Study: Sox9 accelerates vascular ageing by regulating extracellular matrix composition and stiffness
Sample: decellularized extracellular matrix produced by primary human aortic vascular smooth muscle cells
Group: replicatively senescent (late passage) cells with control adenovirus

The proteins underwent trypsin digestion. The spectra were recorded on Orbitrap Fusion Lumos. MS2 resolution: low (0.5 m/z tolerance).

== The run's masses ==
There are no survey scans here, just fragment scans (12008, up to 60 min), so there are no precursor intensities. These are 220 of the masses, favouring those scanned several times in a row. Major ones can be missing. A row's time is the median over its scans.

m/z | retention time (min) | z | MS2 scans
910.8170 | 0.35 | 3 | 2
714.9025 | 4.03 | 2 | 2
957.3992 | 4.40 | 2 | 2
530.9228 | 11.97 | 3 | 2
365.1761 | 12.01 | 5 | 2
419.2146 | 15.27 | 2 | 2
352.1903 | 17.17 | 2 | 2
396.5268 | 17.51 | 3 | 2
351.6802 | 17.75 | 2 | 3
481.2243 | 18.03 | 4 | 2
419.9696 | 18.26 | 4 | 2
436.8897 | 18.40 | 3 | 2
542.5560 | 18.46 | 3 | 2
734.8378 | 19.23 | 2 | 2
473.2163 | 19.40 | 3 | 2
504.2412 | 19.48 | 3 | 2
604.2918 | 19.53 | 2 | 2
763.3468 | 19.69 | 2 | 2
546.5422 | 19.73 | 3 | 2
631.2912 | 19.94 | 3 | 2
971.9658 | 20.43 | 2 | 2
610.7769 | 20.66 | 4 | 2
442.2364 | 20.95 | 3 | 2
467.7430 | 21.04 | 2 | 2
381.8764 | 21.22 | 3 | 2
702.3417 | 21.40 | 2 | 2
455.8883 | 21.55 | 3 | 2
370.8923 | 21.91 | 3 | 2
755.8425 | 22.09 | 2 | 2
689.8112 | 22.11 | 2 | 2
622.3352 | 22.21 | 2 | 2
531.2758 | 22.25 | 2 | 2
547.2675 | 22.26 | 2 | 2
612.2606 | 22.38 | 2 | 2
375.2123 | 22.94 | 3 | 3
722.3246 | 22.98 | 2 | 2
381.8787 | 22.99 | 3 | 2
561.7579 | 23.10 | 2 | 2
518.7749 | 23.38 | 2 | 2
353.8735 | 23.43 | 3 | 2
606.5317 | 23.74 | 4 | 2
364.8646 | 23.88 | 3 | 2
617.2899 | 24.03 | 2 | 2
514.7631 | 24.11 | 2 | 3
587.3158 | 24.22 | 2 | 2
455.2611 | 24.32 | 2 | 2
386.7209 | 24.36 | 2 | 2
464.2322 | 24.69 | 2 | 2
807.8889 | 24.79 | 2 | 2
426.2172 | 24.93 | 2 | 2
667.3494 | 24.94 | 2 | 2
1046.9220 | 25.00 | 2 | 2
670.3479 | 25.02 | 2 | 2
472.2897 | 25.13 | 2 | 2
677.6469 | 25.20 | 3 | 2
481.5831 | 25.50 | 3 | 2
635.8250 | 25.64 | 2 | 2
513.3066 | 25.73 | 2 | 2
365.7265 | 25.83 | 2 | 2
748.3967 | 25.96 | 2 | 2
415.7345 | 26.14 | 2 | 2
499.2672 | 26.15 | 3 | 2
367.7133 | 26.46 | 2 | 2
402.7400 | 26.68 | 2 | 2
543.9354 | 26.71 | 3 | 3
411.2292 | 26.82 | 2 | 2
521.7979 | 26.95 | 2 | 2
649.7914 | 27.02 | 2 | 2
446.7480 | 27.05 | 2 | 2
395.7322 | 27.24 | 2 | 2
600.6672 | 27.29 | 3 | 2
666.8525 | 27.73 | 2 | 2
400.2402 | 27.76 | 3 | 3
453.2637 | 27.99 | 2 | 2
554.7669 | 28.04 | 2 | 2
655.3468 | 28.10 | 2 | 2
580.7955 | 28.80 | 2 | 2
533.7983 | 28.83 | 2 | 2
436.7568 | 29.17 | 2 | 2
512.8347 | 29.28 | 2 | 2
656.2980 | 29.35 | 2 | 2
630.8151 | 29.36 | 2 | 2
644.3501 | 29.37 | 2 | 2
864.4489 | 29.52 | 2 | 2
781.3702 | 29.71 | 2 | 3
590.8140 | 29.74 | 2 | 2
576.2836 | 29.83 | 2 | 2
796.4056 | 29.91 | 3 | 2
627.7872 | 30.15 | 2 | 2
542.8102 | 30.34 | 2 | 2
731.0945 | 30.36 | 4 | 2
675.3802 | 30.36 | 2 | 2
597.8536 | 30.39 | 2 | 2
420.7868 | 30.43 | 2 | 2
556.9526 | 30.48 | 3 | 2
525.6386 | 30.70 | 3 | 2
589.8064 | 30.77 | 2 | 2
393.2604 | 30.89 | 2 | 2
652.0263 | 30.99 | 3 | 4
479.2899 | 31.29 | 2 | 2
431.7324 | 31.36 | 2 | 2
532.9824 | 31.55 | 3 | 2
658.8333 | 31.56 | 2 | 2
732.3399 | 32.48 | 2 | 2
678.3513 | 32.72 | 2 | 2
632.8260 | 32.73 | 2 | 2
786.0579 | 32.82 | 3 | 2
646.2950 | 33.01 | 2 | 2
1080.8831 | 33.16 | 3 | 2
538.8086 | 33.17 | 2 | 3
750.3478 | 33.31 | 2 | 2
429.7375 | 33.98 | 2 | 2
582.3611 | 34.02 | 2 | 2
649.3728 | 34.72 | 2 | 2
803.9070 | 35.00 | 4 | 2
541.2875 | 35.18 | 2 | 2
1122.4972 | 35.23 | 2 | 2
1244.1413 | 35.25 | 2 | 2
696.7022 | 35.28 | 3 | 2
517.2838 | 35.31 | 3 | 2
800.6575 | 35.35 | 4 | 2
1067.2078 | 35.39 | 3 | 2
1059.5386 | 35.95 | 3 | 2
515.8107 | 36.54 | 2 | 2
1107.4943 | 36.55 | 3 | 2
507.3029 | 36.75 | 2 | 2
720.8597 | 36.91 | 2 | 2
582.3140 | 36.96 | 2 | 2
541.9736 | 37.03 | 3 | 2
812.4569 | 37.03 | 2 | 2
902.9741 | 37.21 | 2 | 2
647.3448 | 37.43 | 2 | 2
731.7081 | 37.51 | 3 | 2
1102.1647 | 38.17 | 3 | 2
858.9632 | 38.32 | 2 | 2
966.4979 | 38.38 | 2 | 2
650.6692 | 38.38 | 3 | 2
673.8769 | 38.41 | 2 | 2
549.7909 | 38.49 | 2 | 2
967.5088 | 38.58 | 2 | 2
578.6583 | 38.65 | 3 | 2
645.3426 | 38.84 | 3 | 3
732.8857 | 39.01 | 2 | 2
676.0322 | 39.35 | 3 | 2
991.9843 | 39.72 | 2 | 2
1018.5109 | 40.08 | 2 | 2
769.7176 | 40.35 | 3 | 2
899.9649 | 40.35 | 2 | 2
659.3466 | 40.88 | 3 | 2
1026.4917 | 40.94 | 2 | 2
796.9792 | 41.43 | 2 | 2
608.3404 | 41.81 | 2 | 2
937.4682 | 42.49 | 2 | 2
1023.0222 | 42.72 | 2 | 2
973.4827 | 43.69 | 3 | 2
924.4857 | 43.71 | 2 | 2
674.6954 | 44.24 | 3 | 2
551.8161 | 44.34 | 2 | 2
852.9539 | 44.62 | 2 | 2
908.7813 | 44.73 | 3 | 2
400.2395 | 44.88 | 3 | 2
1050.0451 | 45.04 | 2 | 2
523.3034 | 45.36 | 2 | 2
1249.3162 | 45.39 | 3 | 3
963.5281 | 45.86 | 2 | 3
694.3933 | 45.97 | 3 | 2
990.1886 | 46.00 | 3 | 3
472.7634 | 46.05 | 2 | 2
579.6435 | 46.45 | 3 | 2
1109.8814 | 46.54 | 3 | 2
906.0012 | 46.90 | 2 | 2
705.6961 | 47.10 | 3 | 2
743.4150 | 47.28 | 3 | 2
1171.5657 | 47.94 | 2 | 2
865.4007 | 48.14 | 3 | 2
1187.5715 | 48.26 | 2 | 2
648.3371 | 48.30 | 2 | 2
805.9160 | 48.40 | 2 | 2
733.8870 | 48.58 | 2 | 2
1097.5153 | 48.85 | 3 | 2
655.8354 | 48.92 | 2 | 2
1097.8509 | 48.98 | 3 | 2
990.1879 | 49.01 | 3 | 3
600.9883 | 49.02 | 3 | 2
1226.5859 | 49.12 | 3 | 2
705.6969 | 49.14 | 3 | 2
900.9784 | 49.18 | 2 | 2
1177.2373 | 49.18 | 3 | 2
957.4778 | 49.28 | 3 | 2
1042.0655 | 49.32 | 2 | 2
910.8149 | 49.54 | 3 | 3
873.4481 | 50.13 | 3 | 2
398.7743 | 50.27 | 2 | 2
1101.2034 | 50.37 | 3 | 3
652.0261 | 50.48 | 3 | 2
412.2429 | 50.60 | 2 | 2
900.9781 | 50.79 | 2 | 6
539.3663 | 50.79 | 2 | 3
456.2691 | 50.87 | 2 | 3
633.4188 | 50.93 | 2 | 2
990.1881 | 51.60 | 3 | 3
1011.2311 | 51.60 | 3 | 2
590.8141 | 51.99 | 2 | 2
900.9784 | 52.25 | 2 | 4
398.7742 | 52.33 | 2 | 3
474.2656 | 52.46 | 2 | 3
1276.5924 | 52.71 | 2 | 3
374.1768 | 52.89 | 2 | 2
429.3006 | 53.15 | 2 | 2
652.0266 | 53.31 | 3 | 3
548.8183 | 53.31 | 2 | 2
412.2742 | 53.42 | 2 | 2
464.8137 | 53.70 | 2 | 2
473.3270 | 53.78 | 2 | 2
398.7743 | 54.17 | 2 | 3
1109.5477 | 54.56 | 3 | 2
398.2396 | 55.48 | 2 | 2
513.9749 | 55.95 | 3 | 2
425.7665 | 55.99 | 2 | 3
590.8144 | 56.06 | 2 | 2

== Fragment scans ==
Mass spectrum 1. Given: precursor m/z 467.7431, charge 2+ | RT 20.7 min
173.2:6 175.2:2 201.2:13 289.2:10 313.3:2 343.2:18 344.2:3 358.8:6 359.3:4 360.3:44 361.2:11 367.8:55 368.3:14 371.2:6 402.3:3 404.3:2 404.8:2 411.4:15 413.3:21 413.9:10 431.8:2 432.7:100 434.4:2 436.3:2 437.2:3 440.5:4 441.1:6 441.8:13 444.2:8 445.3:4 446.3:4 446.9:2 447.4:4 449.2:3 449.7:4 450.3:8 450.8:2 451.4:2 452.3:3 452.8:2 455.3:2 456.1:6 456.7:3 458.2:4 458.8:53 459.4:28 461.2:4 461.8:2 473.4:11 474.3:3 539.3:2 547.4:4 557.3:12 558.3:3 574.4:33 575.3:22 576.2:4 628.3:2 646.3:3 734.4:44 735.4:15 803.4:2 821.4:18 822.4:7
Proposed sequence: ISC(cam)TIANR (99%)
Interpreted peaks:
175.2,y(1)
289.2,y(2)
360.3,y(3)
473.4,y(4)
574.4,y(5)
734.4,y(6)
367.8,y(6)^2+
821.4,y(7)
411.4,y(7)^2+
201.2,b(2)
361.2,b(3)
646.3,b(6)
803.4,y(7)-18
444.2,b(4)-18
557.3,b(5)-18
628.3,b(6)-18
173.2,a(2)
547.4,a(5)
343.2,b(3)-18 or y(3)-17
458.8,precursor-18^2+
474.3,y(4) isotope
558.3,b(5)-18 isotope
735.4,y(6) isotope
822.4,y(7) isotope

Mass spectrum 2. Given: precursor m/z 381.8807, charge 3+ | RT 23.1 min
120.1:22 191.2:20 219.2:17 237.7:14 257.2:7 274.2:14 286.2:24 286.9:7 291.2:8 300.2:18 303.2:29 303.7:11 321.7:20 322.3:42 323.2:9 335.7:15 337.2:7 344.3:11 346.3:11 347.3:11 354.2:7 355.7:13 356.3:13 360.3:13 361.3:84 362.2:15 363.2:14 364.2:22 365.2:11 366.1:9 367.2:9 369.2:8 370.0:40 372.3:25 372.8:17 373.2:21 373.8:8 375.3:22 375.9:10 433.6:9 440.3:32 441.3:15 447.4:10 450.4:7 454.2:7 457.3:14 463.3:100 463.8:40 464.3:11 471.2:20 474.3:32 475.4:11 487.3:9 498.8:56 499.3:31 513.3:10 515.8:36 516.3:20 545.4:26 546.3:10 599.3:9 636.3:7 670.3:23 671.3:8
Proposed sequence: FATHAAALSVR (99%)
Interpreted peaks:
274.2,y(2)
361.3,y(3)
474.3,y(4)
545.4,y(5)
463.3,y(9)^2+
498.8,y(10)^2+
219.2,b(2)
457.3,b(4)
599.3,b(6)
670.3,b(7)
257.2,y(2)-17
191.2,a(2)
344.3,y(7)^2+ or y(3)-17
120.1,immonium F
362.2,y(3) isotope
475.4,y(4) isotope
546.3,y(5) isotope
671.3,b(7) isotope

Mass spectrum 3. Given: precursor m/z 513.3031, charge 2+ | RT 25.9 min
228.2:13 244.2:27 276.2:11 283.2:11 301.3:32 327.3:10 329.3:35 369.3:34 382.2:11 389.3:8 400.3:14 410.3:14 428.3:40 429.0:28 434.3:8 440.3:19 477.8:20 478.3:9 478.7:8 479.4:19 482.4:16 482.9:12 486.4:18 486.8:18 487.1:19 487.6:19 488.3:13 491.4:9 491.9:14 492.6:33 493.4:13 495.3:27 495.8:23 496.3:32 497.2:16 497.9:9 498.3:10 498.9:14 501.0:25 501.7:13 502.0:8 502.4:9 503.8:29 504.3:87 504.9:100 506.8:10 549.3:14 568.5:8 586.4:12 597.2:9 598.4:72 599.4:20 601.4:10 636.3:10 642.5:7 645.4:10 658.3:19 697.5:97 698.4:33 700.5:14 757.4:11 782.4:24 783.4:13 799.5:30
Proposed sequence: GTGIVSAPVPK (99%)
Interpreted peaks:
244.2,y(2)
440.3,y(4)
598.4,y(6)
697.5,y(7)
434.3,y(9)^2+
329.3,b(4)
428.3,b(5)
586.4,b(7)
782.4,b(9)
504.3,precursor-18^2+
599.4,y(6) isotope
698.4,y(7) isotope
783.4,b(9) isotope

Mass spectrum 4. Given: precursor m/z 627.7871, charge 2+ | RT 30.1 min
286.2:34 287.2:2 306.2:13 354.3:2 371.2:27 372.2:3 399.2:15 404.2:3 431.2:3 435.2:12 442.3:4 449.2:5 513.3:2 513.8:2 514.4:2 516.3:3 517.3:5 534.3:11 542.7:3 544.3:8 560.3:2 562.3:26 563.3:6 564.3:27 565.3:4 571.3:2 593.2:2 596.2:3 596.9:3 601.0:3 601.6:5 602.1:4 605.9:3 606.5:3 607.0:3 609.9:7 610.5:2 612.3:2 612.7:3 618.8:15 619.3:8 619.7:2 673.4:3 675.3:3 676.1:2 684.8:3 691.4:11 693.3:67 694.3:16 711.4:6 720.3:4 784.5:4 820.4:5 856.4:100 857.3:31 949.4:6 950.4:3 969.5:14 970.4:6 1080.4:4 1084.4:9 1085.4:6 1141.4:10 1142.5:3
Proposed sequence: LGDLYEEEMR (99%)
Interpreted peaks:
306.2,y(2)
435.2,y(3)
564.3,y(4)
693.3,y(5)
856.4,y(6)
969.5,y(7)
1084.4,y(8)
1141.4,y(9)
571.3,y(9)^2+
286.2,b(3)
399.2,b(4)
562.3,b(5)
691.4,b(6)
820.4,b(7)
949.4,b(8)
1080.4,b(9)
675.3,y(5)-18
544.3,b(5)-18
673.4,b(6)-18
371.2,a(4)
618.8,precursor-18^2+
563.3,b(5) isotope
565.3,y(4) isotope
694.3,y(5) isotope
857.3,y(6) isotope
950.4,b(8) isotope
970.4,y(7) isotope
1085.4,y(8) isotope
1142.5,y(9) isotope

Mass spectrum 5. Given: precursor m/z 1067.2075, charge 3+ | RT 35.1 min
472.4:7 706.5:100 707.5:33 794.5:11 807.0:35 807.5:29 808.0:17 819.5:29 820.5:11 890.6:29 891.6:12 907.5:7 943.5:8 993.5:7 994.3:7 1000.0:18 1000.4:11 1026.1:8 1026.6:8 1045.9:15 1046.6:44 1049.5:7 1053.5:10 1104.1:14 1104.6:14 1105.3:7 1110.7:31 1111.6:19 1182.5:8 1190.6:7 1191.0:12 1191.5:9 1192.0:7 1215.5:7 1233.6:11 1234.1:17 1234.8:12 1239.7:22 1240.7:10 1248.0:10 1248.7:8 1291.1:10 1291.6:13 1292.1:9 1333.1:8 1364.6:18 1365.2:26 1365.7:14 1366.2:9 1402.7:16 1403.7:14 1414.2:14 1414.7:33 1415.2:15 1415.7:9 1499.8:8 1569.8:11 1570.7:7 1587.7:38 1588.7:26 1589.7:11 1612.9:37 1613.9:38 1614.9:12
Proposed sequence: TTGIVM(ox)DSGDGVTHTVPIYEGYALPHAILR (99%)
Interpreted peaks:
706.5,y(6)
819.5,y(7)
890.6,y(8)
1110.7,y(10)
1239.7,y(11)
1402.7,y(12)
1612.9,y(14)
807.0,y(14)^2+
907.5,y(16)^2+
1026.1,y(18)^2+
1104.6,y(20)^2+
1234.1,y(23)^2+
1291.6,y(24)^2+
1414.7,y(26)^2+
1499.8,y(28)^2+
1000.0,y(28)^3+
993.5,b(10)
1587.7,b(16)
794.5,b(16)^2+
1045.9,b(20)^2+
1191.0,b(23)^2+
1248.0,b(24)^2+
1569.8,b(16)-18
1364.6,b(26)^2+ or y(25)^2+
707.5,y(6) isotope
820.5,y(7) isotope
891.6,y(8) isotope
1111.6,y(10) isotope
1240.7,y(11) isotope
1403.7,y(12) isotope
1570.7,b(16)-18 isotope
1588.7,b(16) isotope
1613.9,y(14) isotope

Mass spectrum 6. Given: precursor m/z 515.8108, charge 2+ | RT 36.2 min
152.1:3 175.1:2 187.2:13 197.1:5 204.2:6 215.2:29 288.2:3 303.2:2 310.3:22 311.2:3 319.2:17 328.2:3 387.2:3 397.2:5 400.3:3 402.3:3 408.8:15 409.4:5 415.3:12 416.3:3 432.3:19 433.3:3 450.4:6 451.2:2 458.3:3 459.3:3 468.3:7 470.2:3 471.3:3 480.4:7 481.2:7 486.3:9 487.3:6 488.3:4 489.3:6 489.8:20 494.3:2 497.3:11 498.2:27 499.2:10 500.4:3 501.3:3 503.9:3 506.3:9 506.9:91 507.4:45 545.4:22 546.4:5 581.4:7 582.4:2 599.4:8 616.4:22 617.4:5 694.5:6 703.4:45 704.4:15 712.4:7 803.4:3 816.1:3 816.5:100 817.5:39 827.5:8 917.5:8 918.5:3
Proposed sequence: LTLSALLDGK (65%) or LTLSALIDGK (35%)
Interpreted peaks for the leading candidate:
204.2,y(2)
319.2,y(3)
432.3,y(4)
545.4,y(5)
616.4,y(6)
703.4,y(7)
816.5,y(8)
408.8,y(8)^2+
917.5,y(9)
215.2,b(2)
328.2,b(3)
415.3,b(4)
486.3,b(5)
599.4,b(6)
712.4,b(7)
827.5,b(8)
197.1,b(2)-18
310.3,b(3)-18
397.2,b(4)-18
468.3,b(5)-18
581.4,b(6)-18
694.5,b(7)-18
387.2,a(4)
458.3,a(5)
187.2,a(2) or y(2)-17
506.9,precursor-18^2+
416.3,b(4) isotope
433.3,y(4) isotope
546.4,y(5) isotope
582.4,b(6)-18 isotope
617.4,y(6) isotope
704.4,y(7) isotope
817.5,y(8) isotope
918.5,y(9) isotope

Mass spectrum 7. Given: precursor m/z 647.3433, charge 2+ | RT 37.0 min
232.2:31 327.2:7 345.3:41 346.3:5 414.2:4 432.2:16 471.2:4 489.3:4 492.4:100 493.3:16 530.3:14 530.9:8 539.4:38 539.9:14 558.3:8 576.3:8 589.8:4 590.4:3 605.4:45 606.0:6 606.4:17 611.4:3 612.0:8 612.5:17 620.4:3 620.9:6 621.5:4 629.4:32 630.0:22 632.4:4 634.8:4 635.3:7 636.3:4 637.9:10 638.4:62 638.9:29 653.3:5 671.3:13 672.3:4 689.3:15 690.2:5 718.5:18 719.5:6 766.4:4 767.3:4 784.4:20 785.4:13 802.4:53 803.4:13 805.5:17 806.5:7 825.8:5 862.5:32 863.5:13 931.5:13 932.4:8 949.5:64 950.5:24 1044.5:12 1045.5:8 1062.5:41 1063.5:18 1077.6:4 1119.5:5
Proposed sequence: DTQSGSLLFIGR (99%)
Interpreted peaks:
232.2,y(2)
345.3,y(3)
492.4,y(4)
605.4,y(5)
718.5,y(6)
805.5,y(7)
862.5,y(8)
1077.6,y(10)
539.4,y(10)^2+
589.8,y(11)^2+
432.2,b(4)
489.3,b(5)
576.3,b(6)
689.3,b(7)
802.4,b(8)
1062.5,b(10)
1119.5,b(11)
530.3,y(10)-18^2+
414.2,b(4)-18
471.2,b(5)-18
558.3,b(6)-18
671.3,b(7)-18
784.4,b(8)-18
931.5,b(9)-18
1044.5,b(10)-18
949.5,y(9) or b(9)
638.4,precursor-18^2+
493.3,y(4) isotope
690.2,b(7) isotope
719.5,y(6) isotope
803.4,b(8) isotope
806.5,y(7) isotope
863.5,y(8) isotope
932.4,b(9)-18 isotope
1063.5,b(10) isotope

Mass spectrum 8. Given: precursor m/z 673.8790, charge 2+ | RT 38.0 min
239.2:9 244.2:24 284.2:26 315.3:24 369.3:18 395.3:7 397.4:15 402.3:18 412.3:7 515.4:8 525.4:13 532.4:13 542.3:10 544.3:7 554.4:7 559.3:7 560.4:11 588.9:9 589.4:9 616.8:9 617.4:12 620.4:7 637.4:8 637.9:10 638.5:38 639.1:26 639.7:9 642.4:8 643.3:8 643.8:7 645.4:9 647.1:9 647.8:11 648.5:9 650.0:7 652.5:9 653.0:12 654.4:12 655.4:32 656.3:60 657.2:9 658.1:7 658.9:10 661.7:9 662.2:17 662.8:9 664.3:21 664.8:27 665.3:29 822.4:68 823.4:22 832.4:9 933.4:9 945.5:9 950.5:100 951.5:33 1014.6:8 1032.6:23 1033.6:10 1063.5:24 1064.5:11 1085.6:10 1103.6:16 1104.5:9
Proposed sequence: IGLIQFC(cam)LSAPK (99%)
Interpreted peaks:
244.2,y(2)
315.3,y(3)
402.3,y(4)
515.4,y(5)
822.4,y(7)
950.5,y(8)
1063.5,y(9)
532.4,y(9)^2+
588.9,y(10)^2+
617.4,y(11)^2+
284.2,b(3)
397.4,b(4)
525.4,b(5)
832.4,b(7)
945.5,b(8)
1032.6,b(9)
1103.6,b(10)
654.4,b(6)-18
655.4,b(6)-17
1014.6,b(9)-18
1085.6,b(10)-18
369.3,a(4)
664.8,precursor-18^2+
823.4,y(7) isotope
951.5,y(8) isotope
1033.6,b(9) isotope
1064.5,y(9) isotope
1104.5,b(10) isotope

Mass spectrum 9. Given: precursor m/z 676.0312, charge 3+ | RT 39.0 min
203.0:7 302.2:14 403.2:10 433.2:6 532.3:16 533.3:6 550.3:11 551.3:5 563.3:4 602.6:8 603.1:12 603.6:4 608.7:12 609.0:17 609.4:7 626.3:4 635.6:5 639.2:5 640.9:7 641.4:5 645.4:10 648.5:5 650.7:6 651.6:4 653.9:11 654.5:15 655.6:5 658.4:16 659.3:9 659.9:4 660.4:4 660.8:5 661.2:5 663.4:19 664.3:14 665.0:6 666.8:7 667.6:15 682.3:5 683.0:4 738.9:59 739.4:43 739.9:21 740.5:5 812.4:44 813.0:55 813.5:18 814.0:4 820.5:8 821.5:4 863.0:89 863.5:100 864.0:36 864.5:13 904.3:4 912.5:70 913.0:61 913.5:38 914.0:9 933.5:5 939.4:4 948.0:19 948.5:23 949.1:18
Proposed sequence: MAVTFIGNSTAIQELFKR (99%)
Interpreted peaks:
563.3,y(4)
820.5,y(6)
933.5,y(7)
653.9,y(11)^2+
682.3,y(12)^2+
738.9,y(13)^2+
812.4,y(14)^2+
912.5,y(16)^2+
609.0,y(16)^3+
948.5,y(17)^2+
203.0,b(2)
302.2,b(3)
403.2,b(4)
550.3,b(5)
663.4,b(6)
433.2,y(3)-17
532.3,b(5)-18
533.3,b(5)-18 isotope
551.3,b(5) isotope
821.5,y(6) isotope

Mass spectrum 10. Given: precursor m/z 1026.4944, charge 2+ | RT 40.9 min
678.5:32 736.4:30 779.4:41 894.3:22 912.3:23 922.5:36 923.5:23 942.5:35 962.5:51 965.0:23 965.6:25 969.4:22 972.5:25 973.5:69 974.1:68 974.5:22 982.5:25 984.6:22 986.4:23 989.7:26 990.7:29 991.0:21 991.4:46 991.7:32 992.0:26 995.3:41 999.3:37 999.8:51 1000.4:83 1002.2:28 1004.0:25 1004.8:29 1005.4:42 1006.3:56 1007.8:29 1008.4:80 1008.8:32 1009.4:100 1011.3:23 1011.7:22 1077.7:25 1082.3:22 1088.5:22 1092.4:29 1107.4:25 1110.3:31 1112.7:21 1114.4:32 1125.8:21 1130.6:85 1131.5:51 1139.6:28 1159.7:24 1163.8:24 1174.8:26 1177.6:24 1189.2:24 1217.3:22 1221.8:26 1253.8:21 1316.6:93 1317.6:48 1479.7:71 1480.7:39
Proposed sequence: GWDTLYWTSYTTSTITR (90%)
Interpreted peaks:
678.5,y(6)
779.4,y(7)
942.5,y(8)
1130.6,y(10)
1316.6,y(11)
1479.7,y(12)
736.4,b(6)
922.5,b(7)
1005.4,b(8)-18
923.5,b(7) isotope
1131.5,y(10) isotope
1317.6,y(11) isotope
1480.7,y(12) isotope

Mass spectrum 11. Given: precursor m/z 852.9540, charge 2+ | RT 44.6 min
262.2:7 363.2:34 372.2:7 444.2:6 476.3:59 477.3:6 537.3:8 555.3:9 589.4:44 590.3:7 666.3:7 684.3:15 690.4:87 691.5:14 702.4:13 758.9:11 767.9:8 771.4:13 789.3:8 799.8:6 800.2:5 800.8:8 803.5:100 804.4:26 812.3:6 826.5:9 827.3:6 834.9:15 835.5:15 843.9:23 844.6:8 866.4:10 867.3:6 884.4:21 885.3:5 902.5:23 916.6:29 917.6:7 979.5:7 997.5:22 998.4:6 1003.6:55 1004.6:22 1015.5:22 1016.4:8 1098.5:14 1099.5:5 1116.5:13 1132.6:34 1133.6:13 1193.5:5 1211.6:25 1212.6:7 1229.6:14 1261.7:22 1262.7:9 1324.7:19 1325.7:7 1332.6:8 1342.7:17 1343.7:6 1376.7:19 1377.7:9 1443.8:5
Proposed sequence: GLGTDEESILTLLTSR (99%)
Interpreted peaks:
262.2,y(2)
363.2,y(3)
476.3,y(4)
589.4,y(5)
690.4,y(6)
803.5,y(7)
916.6,y(8)
1003.6,y(9)
1132.6,y(10)
1261.7,y(11)
1376.7,y(12)
767.9,y(14)^2+
444.2,b(5)
702.4,b(7)
789.3,b(8)
902.5,b(9)
1015.5,b(10)
1116.5,b(11)
1229.6,b(12)
1342.7,b(13)
1443.8,b(14)
758.9,y(14)-18^2+
555.3,b(6)-18
684.3,b(7)-18
771.4,b(8)-18
884.4,b(9)-18
997.5,b(10)-18
1098.5,b(11)-18
1211.6,b(12)-18
1324.7,b(13)-18
843.9,precursor-18^2+
477.3,y(4) isotope
590.3,y(5) isotope
691.5,y(6) isotope
804.4,y(7) isotope
885.3,b(9)-18 isotope
917.6,y(8) isotope
998.4,b(10)-18 isotope
1004.6,y(9) isotope
1016.4,b(10) isotope
1099.5,b(11)-18 isotope
1133.6,y(10) isotope
1212.6,b(12)-18 isotope
1262.7,y(11) isotope
1325.7,b(13)-18 isotope
1343.7,b(13) isotope
1377.7,y(12) isotope

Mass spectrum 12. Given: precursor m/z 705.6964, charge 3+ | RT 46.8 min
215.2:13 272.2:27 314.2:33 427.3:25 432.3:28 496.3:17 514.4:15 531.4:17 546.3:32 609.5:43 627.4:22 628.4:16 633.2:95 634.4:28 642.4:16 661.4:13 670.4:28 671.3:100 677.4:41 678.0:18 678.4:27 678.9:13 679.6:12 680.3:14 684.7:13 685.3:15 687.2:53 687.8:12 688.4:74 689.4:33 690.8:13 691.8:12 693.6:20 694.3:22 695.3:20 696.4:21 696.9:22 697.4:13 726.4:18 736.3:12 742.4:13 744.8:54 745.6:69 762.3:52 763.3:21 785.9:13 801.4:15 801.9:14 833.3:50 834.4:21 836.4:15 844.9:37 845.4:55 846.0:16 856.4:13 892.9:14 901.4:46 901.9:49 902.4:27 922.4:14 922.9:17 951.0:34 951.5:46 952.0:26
Proposed sequence: DVVLSIVNDLTIAESNC(cam)PR (99%)
Interpreted peaks:
272.2,y(2)
432.3,y(3)
546.3,y(4)
633.2,y(5)
762.3,y(6)
833.3,y(7)
744.8,y(13)^2+
801.4,y(14)^2+
845.4,y(15)^2+
901.9,y(16)^2+
951.5,y(17)^2+
215.2,b(2)
314.2,b(3)
427.3,b(4)
514.4,b(5)
627.4,b(6)
726.4,b(7)
677.4,b(13)^2+
922.4,b(17)^2+
496.3,b(5)-18
763.3,y(6) isotope
834.4,y(7) isotope

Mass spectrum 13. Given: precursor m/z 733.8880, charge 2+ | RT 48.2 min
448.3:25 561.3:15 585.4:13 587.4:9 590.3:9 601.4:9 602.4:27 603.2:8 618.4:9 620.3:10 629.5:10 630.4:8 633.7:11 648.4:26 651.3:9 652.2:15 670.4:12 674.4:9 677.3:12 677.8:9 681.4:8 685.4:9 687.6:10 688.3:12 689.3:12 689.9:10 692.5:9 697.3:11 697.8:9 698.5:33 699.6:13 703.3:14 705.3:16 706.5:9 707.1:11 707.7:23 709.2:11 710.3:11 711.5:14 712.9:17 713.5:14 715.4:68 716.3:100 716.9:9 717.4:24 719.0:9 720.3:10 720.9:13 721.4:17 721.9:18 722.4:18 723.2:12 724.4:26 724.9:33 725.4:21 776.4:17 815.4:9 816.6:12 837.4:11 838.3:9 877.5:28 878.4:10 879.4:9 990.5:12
Proposed sequence: ISFELTQSIC(cam)LR (99%)
Interpreted peaks:
448.3,y(3)
561.3,y(4)
648.4,y(5)
776.4,y(6)
877.5,y(7)
590.3,b(5)
724.9,precursor-18^2+
878.4,y(7) isotope

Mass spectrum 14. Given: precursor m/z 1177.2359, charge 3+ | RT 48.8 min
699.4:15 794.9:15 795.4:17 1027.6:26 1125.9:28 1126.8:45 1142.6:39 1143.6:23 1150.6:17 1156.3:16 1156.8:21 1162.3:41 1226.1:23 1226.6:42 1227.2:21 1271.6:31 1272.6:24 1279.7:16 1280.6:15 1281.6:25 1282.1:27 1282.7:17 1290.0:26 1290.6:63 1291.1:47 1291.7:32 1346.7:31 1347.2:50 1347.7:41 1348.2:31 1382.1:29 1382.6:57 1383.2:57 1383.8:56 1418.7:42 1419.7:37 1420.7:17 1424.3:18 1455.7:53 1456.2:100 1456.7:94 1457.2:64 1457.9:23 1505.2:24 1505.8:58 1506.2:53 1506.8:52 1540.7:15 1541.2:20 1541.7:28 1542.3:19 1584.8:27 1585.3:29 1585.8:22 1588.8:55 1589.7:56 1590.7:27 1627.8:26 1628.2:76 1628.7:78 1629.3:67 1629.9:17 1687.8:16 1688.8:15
Proposed sequence: FQSSAVM(ox)ALQEASEAYLVGLFEDTNLC(cam)AIHAK (99%)
Interpreted peaks:
699.4,y(6)
1027.6,y(9)
1142.6,y(10)
1271.6,y(11)
1418.7,y(12)
1588.8,y(14)
794.9,y(14)^2+
1687.8,y(15)
1125.9,y(20)^2+
1226.1,y(22)^2+
1290.6,y(23)^2+
1346.7,y(24)^2+
1382.6,y(25)^2+
1455.7,y(26)^2+
1505.2,y(27)^2+
1541.2,y(28)^2+
1584.8,y(29)^2+
1628.2,y(30)^2+
1279.7,b(12)
1143.6,y(10) isotope
1272.6,y(11) isotope
1280.6,b(12) isotope
1419.7,y(12) isotope
1589.7,y(14) isotope
1688.8,y(15) isotope

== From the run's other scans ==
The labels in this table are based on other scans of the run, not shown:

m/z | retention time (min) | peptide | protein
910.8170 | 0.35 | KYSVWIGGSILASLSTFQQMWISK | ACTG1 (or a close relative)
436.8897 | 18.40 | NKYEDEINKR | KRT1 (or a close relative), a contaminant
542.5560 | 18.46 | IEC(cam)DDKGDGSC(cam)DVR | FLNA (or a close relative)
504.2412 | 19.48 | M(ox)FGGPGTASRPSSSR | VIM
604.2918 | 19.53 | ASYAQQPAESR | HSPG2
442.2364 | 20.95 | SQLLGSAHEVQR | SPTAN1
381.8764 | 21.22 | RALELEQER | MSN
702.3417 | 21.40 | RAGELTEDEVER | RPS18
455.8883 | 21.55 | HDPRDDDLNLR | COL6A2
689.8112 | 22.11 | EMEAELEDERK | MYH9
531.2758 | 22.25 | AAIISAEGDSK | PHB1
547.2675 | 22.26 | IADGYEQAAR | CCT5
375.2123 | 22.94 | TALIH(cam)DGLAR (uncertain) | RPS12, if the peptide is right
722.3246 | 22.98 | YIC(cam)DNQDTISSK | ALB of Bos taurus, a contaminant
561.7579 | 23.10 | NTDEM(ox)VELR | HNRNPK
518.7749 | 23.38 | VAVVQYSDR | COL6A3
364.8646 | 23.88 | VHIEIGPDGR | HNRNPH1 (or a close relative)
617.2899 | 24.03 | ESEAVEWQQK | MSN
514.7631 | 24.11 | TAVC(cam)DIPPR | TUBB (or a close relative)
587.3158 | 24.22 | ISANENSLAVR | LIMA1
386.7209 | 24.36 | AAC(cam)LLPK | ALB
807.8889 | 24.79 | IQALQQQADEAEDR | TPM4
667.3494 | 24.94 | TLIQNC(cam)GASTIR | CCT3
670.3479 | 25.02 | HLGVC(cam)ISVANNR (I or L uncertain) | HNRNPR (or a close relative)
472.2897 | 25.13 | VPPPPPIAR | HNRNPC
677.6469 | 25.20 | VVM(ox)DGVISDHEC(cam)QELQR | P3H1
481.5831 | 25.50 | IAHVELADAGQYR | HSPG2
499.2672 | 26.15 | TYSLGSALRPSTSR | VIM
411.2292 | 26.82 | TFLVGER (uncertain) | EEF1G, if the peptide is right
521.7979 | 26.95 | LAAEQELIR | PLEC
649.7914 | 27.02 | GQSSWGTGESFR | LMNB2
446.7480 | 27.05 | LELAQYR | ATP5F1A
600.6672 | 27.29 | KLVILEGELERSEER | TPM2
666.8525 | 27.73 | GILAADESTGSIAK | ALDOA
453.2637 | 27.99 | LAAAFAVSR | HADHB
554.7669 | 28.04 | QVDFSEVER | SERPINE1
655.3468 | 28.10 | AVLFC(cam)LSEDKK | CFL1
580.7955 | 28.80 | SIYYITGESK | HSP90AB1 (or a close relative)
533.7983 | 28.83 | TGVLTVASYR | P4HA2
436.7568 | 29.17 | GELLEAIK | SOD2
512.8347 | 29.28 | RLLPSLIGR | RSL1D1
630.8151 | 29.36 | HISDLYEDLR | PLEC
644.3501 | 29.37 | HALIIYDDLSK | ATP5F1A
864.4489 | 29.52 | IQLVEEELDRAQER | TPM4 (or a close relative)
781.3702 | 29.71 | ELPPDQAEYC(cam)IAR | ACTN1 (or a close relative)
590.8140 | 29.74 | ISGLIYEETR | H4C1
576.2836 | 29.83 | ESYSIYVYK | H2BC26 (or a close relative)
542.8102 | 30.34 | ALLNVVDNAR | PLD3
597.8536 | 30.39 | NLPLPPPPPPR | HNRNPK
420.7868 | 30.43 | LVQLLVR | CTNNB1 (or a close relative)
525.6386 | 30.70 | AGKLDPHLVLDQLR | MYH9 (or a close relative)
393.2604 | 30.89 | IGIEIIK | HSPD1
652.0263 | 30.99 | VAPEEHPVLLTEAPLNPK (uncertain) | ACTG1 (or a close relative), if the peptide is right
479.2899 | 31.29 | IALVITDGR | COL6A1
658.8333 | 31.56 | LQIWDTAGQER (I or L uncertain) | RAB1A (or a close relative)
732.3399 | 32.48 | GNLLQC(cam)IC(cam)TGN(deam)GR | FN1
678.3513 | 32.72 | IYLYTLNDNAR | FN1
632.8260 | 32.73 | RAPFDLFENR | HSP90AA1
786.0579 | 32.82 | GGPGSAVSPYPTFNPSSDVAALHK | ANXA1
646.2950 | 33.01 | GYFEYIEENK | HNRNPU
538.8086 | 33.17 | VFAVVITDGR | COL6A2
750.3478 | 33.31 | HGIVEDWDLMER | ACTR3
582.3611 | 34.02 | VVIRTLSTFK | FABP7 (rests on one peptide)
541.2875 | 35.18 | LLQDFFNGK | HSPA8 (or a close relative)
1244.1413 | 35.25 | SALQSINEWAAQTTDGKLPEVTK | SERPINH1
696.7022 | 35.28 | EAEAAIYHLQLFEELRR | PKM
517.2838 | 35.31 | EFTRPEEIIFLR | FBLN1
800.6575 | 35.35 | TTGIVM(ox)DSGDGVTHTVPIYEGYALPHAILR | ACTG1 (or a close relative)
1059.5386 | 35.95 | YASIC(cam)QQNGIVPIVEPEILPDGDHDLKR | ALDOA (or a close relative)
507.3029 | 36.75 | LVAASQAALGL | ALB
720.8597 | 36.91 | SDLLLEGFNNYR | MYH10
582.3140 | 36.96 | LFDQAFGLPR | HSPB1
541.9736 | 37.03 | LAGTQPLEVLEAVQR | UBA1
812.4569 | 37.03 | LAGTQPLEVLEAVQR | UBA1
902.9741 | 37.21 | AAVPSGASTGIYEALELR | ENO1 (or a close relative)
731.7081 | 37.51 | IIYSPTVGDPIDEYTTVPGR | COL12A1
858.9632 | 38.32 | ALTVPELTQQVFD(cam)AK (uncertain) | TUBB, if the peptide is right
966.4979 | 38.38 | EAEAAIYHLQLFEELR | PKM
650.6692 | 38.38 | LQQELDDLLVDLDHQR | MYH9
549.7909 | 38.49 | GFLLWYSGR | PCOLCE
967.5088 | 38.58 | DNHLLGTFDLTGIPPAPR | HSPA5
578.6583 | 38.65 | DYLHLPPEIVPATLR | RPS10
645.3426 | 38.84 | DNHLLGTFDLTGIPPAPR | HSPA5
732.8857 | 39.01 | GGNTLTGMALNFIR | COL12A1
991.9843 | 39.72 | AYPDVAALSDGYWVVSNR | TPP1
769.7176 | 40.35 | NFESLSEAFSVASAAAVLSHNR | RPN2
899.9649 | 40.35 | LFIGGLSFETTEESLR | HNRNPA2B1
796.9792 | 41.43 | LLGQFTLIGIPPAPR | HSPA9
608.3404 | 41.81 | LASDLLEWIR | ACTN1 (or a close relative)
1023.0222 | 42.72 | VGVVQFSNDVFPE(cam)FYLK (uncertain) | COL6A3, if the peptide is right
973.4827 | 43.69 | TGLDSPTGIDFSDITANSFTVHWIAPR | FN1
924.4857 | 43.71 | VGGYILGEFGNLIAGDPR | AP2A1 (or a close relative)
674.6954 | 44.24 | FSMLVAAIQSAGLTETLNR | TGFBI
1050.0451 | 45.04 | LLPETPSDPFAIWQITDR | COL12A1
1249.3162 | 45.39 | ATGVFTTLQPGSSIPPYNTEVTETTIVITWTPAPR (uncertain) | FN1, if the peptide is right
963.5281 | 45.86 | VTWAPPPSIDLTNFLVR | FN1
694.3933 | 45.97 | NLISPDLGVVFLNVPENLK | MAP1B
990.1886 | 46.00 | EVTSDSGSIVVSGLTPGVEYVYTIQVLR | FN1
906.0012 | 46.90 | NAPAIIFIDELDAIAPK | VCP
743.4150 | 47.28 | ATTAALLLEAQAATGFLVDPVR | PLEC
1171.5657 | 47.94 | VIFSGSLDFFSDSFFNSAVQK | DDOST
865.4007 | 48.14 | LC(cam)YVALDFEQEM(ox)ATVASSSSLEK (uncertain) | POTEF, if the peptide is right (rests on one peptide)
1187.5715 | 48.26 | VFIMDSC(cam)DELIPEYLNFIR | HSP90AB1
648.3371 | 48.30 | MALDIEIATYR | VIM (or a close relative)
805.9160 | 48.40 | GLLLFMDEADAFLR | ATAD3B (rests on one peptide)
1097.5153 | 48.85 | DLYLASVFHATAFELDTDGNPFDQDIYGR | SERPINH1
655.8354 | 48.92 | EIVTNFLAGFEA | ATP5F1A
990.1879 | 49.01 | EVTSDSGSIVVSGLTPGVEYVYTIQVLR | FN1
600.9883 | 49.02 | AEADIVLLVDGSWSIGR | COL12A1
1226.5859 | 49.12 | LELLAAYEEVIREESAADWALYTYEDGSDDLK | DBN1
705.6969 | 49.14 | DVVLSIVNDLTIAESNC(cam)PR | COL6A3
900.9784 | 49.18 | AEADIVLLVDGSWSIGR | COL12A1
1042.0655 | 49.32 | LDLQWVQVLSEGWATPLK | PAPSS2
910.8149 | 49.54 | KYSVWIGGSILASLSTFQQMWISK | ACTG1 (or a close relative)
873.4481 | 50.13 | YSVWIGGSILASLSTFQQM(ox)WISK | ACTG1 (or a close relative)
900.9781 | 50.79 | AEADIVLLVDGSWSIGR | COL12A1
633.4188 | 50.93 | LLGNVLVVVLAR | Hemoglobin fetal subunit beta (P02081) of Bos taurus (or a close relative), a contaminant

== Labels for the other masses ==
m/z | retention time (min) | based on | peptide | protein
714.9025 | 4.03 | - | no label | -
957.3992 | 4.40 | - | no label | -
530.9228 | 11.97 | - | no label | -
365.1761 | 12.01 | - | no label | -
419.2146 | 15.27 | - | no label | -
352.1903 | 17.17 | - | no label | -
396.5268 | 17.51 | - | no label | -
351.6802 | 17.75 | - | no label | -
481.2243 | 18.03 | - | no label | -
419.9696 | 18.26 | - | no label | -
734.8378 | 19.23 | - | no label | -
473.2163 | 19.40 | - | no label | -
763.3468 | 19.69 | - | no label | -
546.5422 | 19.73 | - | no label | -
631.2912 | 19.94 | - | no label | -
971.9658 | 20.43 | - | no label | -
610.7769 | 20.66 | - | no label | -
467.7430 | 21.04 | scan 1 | ISC(cam)TIANR | FN1
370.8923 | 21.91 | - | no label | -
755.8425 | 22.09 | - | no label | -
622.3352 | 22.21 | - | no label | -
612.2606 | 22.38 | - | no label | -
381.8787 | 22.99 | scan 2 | FATHAAALSVR | SFPQ
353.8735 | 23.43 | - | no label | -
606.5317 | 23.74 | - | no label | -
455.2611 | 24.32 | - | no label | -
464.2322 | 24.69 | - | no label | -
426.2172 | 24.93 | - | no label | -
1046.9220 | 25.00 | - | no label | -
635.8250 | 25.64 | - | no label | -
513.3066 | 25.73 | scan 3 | GTGIVSAPVPK | RPS2
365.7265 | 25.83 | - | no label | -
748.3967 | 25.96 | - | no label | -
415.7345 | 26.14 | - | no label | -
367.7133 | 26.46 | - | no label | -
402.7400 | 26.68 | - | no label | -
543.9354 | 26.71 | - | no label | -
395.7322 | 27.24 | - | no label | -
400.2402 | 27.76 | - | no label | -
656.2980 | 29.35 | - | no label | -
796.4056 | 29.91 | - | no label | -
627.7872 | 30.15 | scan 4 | LGDLYEEEMR | VIM
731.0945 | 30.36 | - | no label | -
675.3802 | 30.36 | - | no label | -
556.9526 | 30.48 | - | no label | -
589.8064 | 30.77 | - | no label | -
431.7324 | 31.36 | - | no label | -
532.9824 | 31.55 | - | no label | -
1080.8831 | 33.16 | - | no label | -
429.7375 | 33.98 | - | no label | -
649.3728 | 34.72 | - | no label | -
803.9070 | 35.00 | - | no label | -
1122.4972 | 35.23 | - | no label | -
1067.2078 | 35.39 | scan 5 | TTGIVM(ox)DSGDGVTHTVPIYEGYALPHAILR | ACTG1 (or a close relative)
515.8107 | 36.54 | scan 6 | LTLSALLDGK (I or L uncertain) | VDAC1 (or a close relative)
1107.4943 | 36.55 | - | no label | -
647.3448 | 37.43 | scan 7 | DTQSGSLLFIGR | SERPINH1
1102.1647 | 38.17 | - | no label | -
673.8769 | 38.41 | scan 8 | IGLIQFC(cam)LSAPK | CCT4
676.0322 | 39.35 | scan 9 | MAVTFIGNSTAIQELFKR | TUBB
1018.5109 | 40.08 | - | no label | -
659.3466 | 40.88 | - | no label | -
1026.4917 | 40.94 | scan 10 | GWDTLYWTSYTTSTITR | LRP1
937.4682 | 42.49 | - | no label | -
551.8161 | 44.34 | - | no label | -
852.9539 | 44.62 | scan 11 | GLGTDEESILTLLTSR | ANXA5
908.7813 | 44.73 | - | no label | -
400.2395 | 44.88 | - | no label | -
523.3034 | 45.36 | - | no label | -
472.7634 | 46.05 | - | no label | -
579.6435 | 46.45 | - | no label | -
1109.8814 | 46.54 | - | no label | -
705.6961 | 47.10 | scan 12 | DVVLSIVNDLTIAESNC(cam)PR | COL6A3
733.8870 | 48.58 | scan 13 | ISFELTQSIC(cam)LR | COL12A1
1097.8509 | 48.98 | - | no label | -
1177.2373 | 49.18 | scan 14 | FQSSAVM(ox)ALQEASEAYLVGLFEDTNLC(cam)AIHAK | H3C15
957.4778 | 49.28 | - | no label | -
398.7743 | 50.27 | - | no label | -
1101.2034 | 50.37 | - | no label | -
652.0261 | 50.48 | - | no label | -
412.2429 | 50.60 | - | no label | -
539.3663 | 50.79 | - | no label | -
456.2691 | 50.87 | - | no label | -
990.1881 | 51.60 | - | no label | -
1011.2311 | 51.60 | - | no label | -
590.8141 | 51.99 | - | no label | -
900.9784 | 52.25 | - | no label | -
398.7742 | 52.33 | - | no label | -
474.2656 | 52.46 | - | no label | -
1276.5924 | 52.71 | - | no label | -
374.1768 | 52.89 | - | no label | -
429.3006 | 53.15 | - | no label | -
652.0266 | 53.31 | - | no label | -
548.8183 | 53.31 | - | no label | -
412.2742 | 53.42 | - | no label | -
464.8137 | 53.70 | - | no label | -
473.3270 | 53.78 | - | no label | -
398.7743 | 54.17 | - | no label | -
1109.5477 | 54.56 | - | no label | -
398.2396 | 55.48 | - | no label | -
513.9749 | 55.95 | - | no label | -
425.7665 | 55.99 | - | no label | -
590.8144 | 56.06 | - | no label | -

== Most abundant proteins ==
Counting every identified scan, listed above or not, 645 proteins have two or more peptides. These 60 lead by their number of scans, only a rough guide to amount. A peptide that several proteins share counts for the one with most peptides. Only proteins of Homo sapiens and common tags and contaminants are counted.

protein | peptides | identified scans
Collagen alpha-1(XII) chain (COL12A1, Q99715) | 110 | 175
Fibronectin (FN1, P02751) | 79 | 160
Actin, cytoplasmic 2 (ACTG1, P63261) | 30 | 149
Plectin (PLEC, Q15149) | 117 | 142
Vimentin (VIM, P08670) | 45 | 140
Collagen alpha-3(VI) chain (COL6A3, P12111) | 89 | 130
Filamin-A (FLNA, P21333) | 89 | 125
Myosin-9 (MYH9, P35579) | 84 | 120
Tenascin (TNC, P24821) | 63 | 87
Fibrillin-1 (FBN1, P35555) | 51 | 69
Alpha-actinin-1 (ACTN1, P12814) | 42 | 64
Spectrin alpha chain, non-erythrocytic 1 (SPTAN1, Q13813) | 46 | 54
Clathrin heavy chain 1 (CLTC, Q00610) | 40 | 52
Endoplasmic reticulum chaperone BiP (HSPA5, P11021) | 34 | 50
Thrombospondin-1 (THBS1, P07996) | 35 | 48
Serpin H1 (SERPINH1, P50454) | 24 | 48
Basement membrane-specific heparan sulfate proteoglycan core protein (HSPG2, P98160) | 40 | 46
Talin-1 (TLN1, Q9Y490) | 39 | 45
ATP synthase F(1) complex subunit beta, mitochondrial (ATP5F1B, P06576) | 23 | 43
Tubulin beta chain (TUBB, P07437) | 23 | 43
Transforming growth factor-beta-induced protein ig-h3 (TGFBI, Q15582) | 22 | 43
Major vault protein (MVP, Q14764) | 33 | 41
Filamin-C (FLNC, Q14315) | 38 | 40
Spectrin beta chain, non-erythrocytic 1 (SPTBN1, Q01082) | 34 | 39
Tubulin alpha-1A chain (TUBA1A, Q71U36) (or a close relative) | 21 | 39
Prelamin-A/C (LMNA, P02545) | 31 | 38
Alpha-actinin-4 (ACTN4, O43707) | 28 | 37
Pyruvate kinase PKM (PKM, P14618) | 24 | 36
Collagen alpha-1(I) chain (COL1A1, P02452) | 29 | 35
Ribosome-binding protein 1 (RRBP1, Q9P2E9) | 28 | 35
Cytoskeleton-associated protein 4 (CKAP4, Q07065) | 24 | 34
Heat shock cognate 71 kDa protein (HSPA8, P11142) | 22 | 34
Keratin, type II cytoskeletal 1 (KRT1, P04264), a common contaminant | 22 | 33
Protein-glutamine gamma-glutamyltransferase 2 (TGM2, P21980) | 22 | 33
Glyceraldehyde-3-phosphate dehydrogenase (GAPDH, P04406) | 16 | 32
Filamin-B (FLNB, O75369) | 30 | 31
Microtubule-associated protein 1B (MAP1B, P46821) | 25 | 30
Keratin, type I cytoskeletal 10 (KRT10, P13645), a common contaminant | 24 | 30
5'-nucleotidase (NT5E, P21589) | 22 | 30
ATP synthase F(1) complex subunit alpha, mitochondrial (ATP5F1A, P25705) | 21 | 30
Tropomyosin alpha-4 chain (TPM4, P67936) | 17 | 30
Heat shock protein HSP 90-beta (HSP90AB1, P08238) | 24 | 29
Endoplasmin (HSP90B1, P14625) | 20 | 27
Collagen alpha-1(VI) chain (COL6A1, P12109) | 17 | 27
Neutral alpha-glucosidase AB (GANAB, Q14697) | 23 | 26
Protein disulfide-isomerase A3 (PDIA3, P30101) | 22 | 26
Histone H4 (H4C1, P62805) | 9 | 26
Aminopeptidase N (ANPEP, P15144) | 20 | 25
Protein disulfide-isomerase (P4HB, P07237) | 18 | 25
Annexin A2 (ANXA2, P07355) | 18 | 25
Fibulin-1 (FBLN1, P23142) | 17 | 25
Non-selective voltage-gated ion channel VDAC1 (VDAC1, P21796) | 16 | 25
Cytoplasmic dynein 1 heavy chain 1 (DYNC1H1, Q14204) | 22 | 24
Transitional endoplasmic reticulum ATPase (VCP, P55072) | 19 | 23
Albumin (ALB, P02769, Bos taurus), a common contaminant | 19 | 23
Annexin A5 (ANXA5, P08758) | 17 | 23
Alpha-enolase (ENO1, P06733) | 12 | 23
Collagen alpha-1(III) chain (COL3A1, P02461) | 19 | 22
Elongation factor 2 (EEF2, P13639) | 19 | 22
Actin, aortic smooth muscle (ACTA2, P62736) (or a close relative) | 9 | 22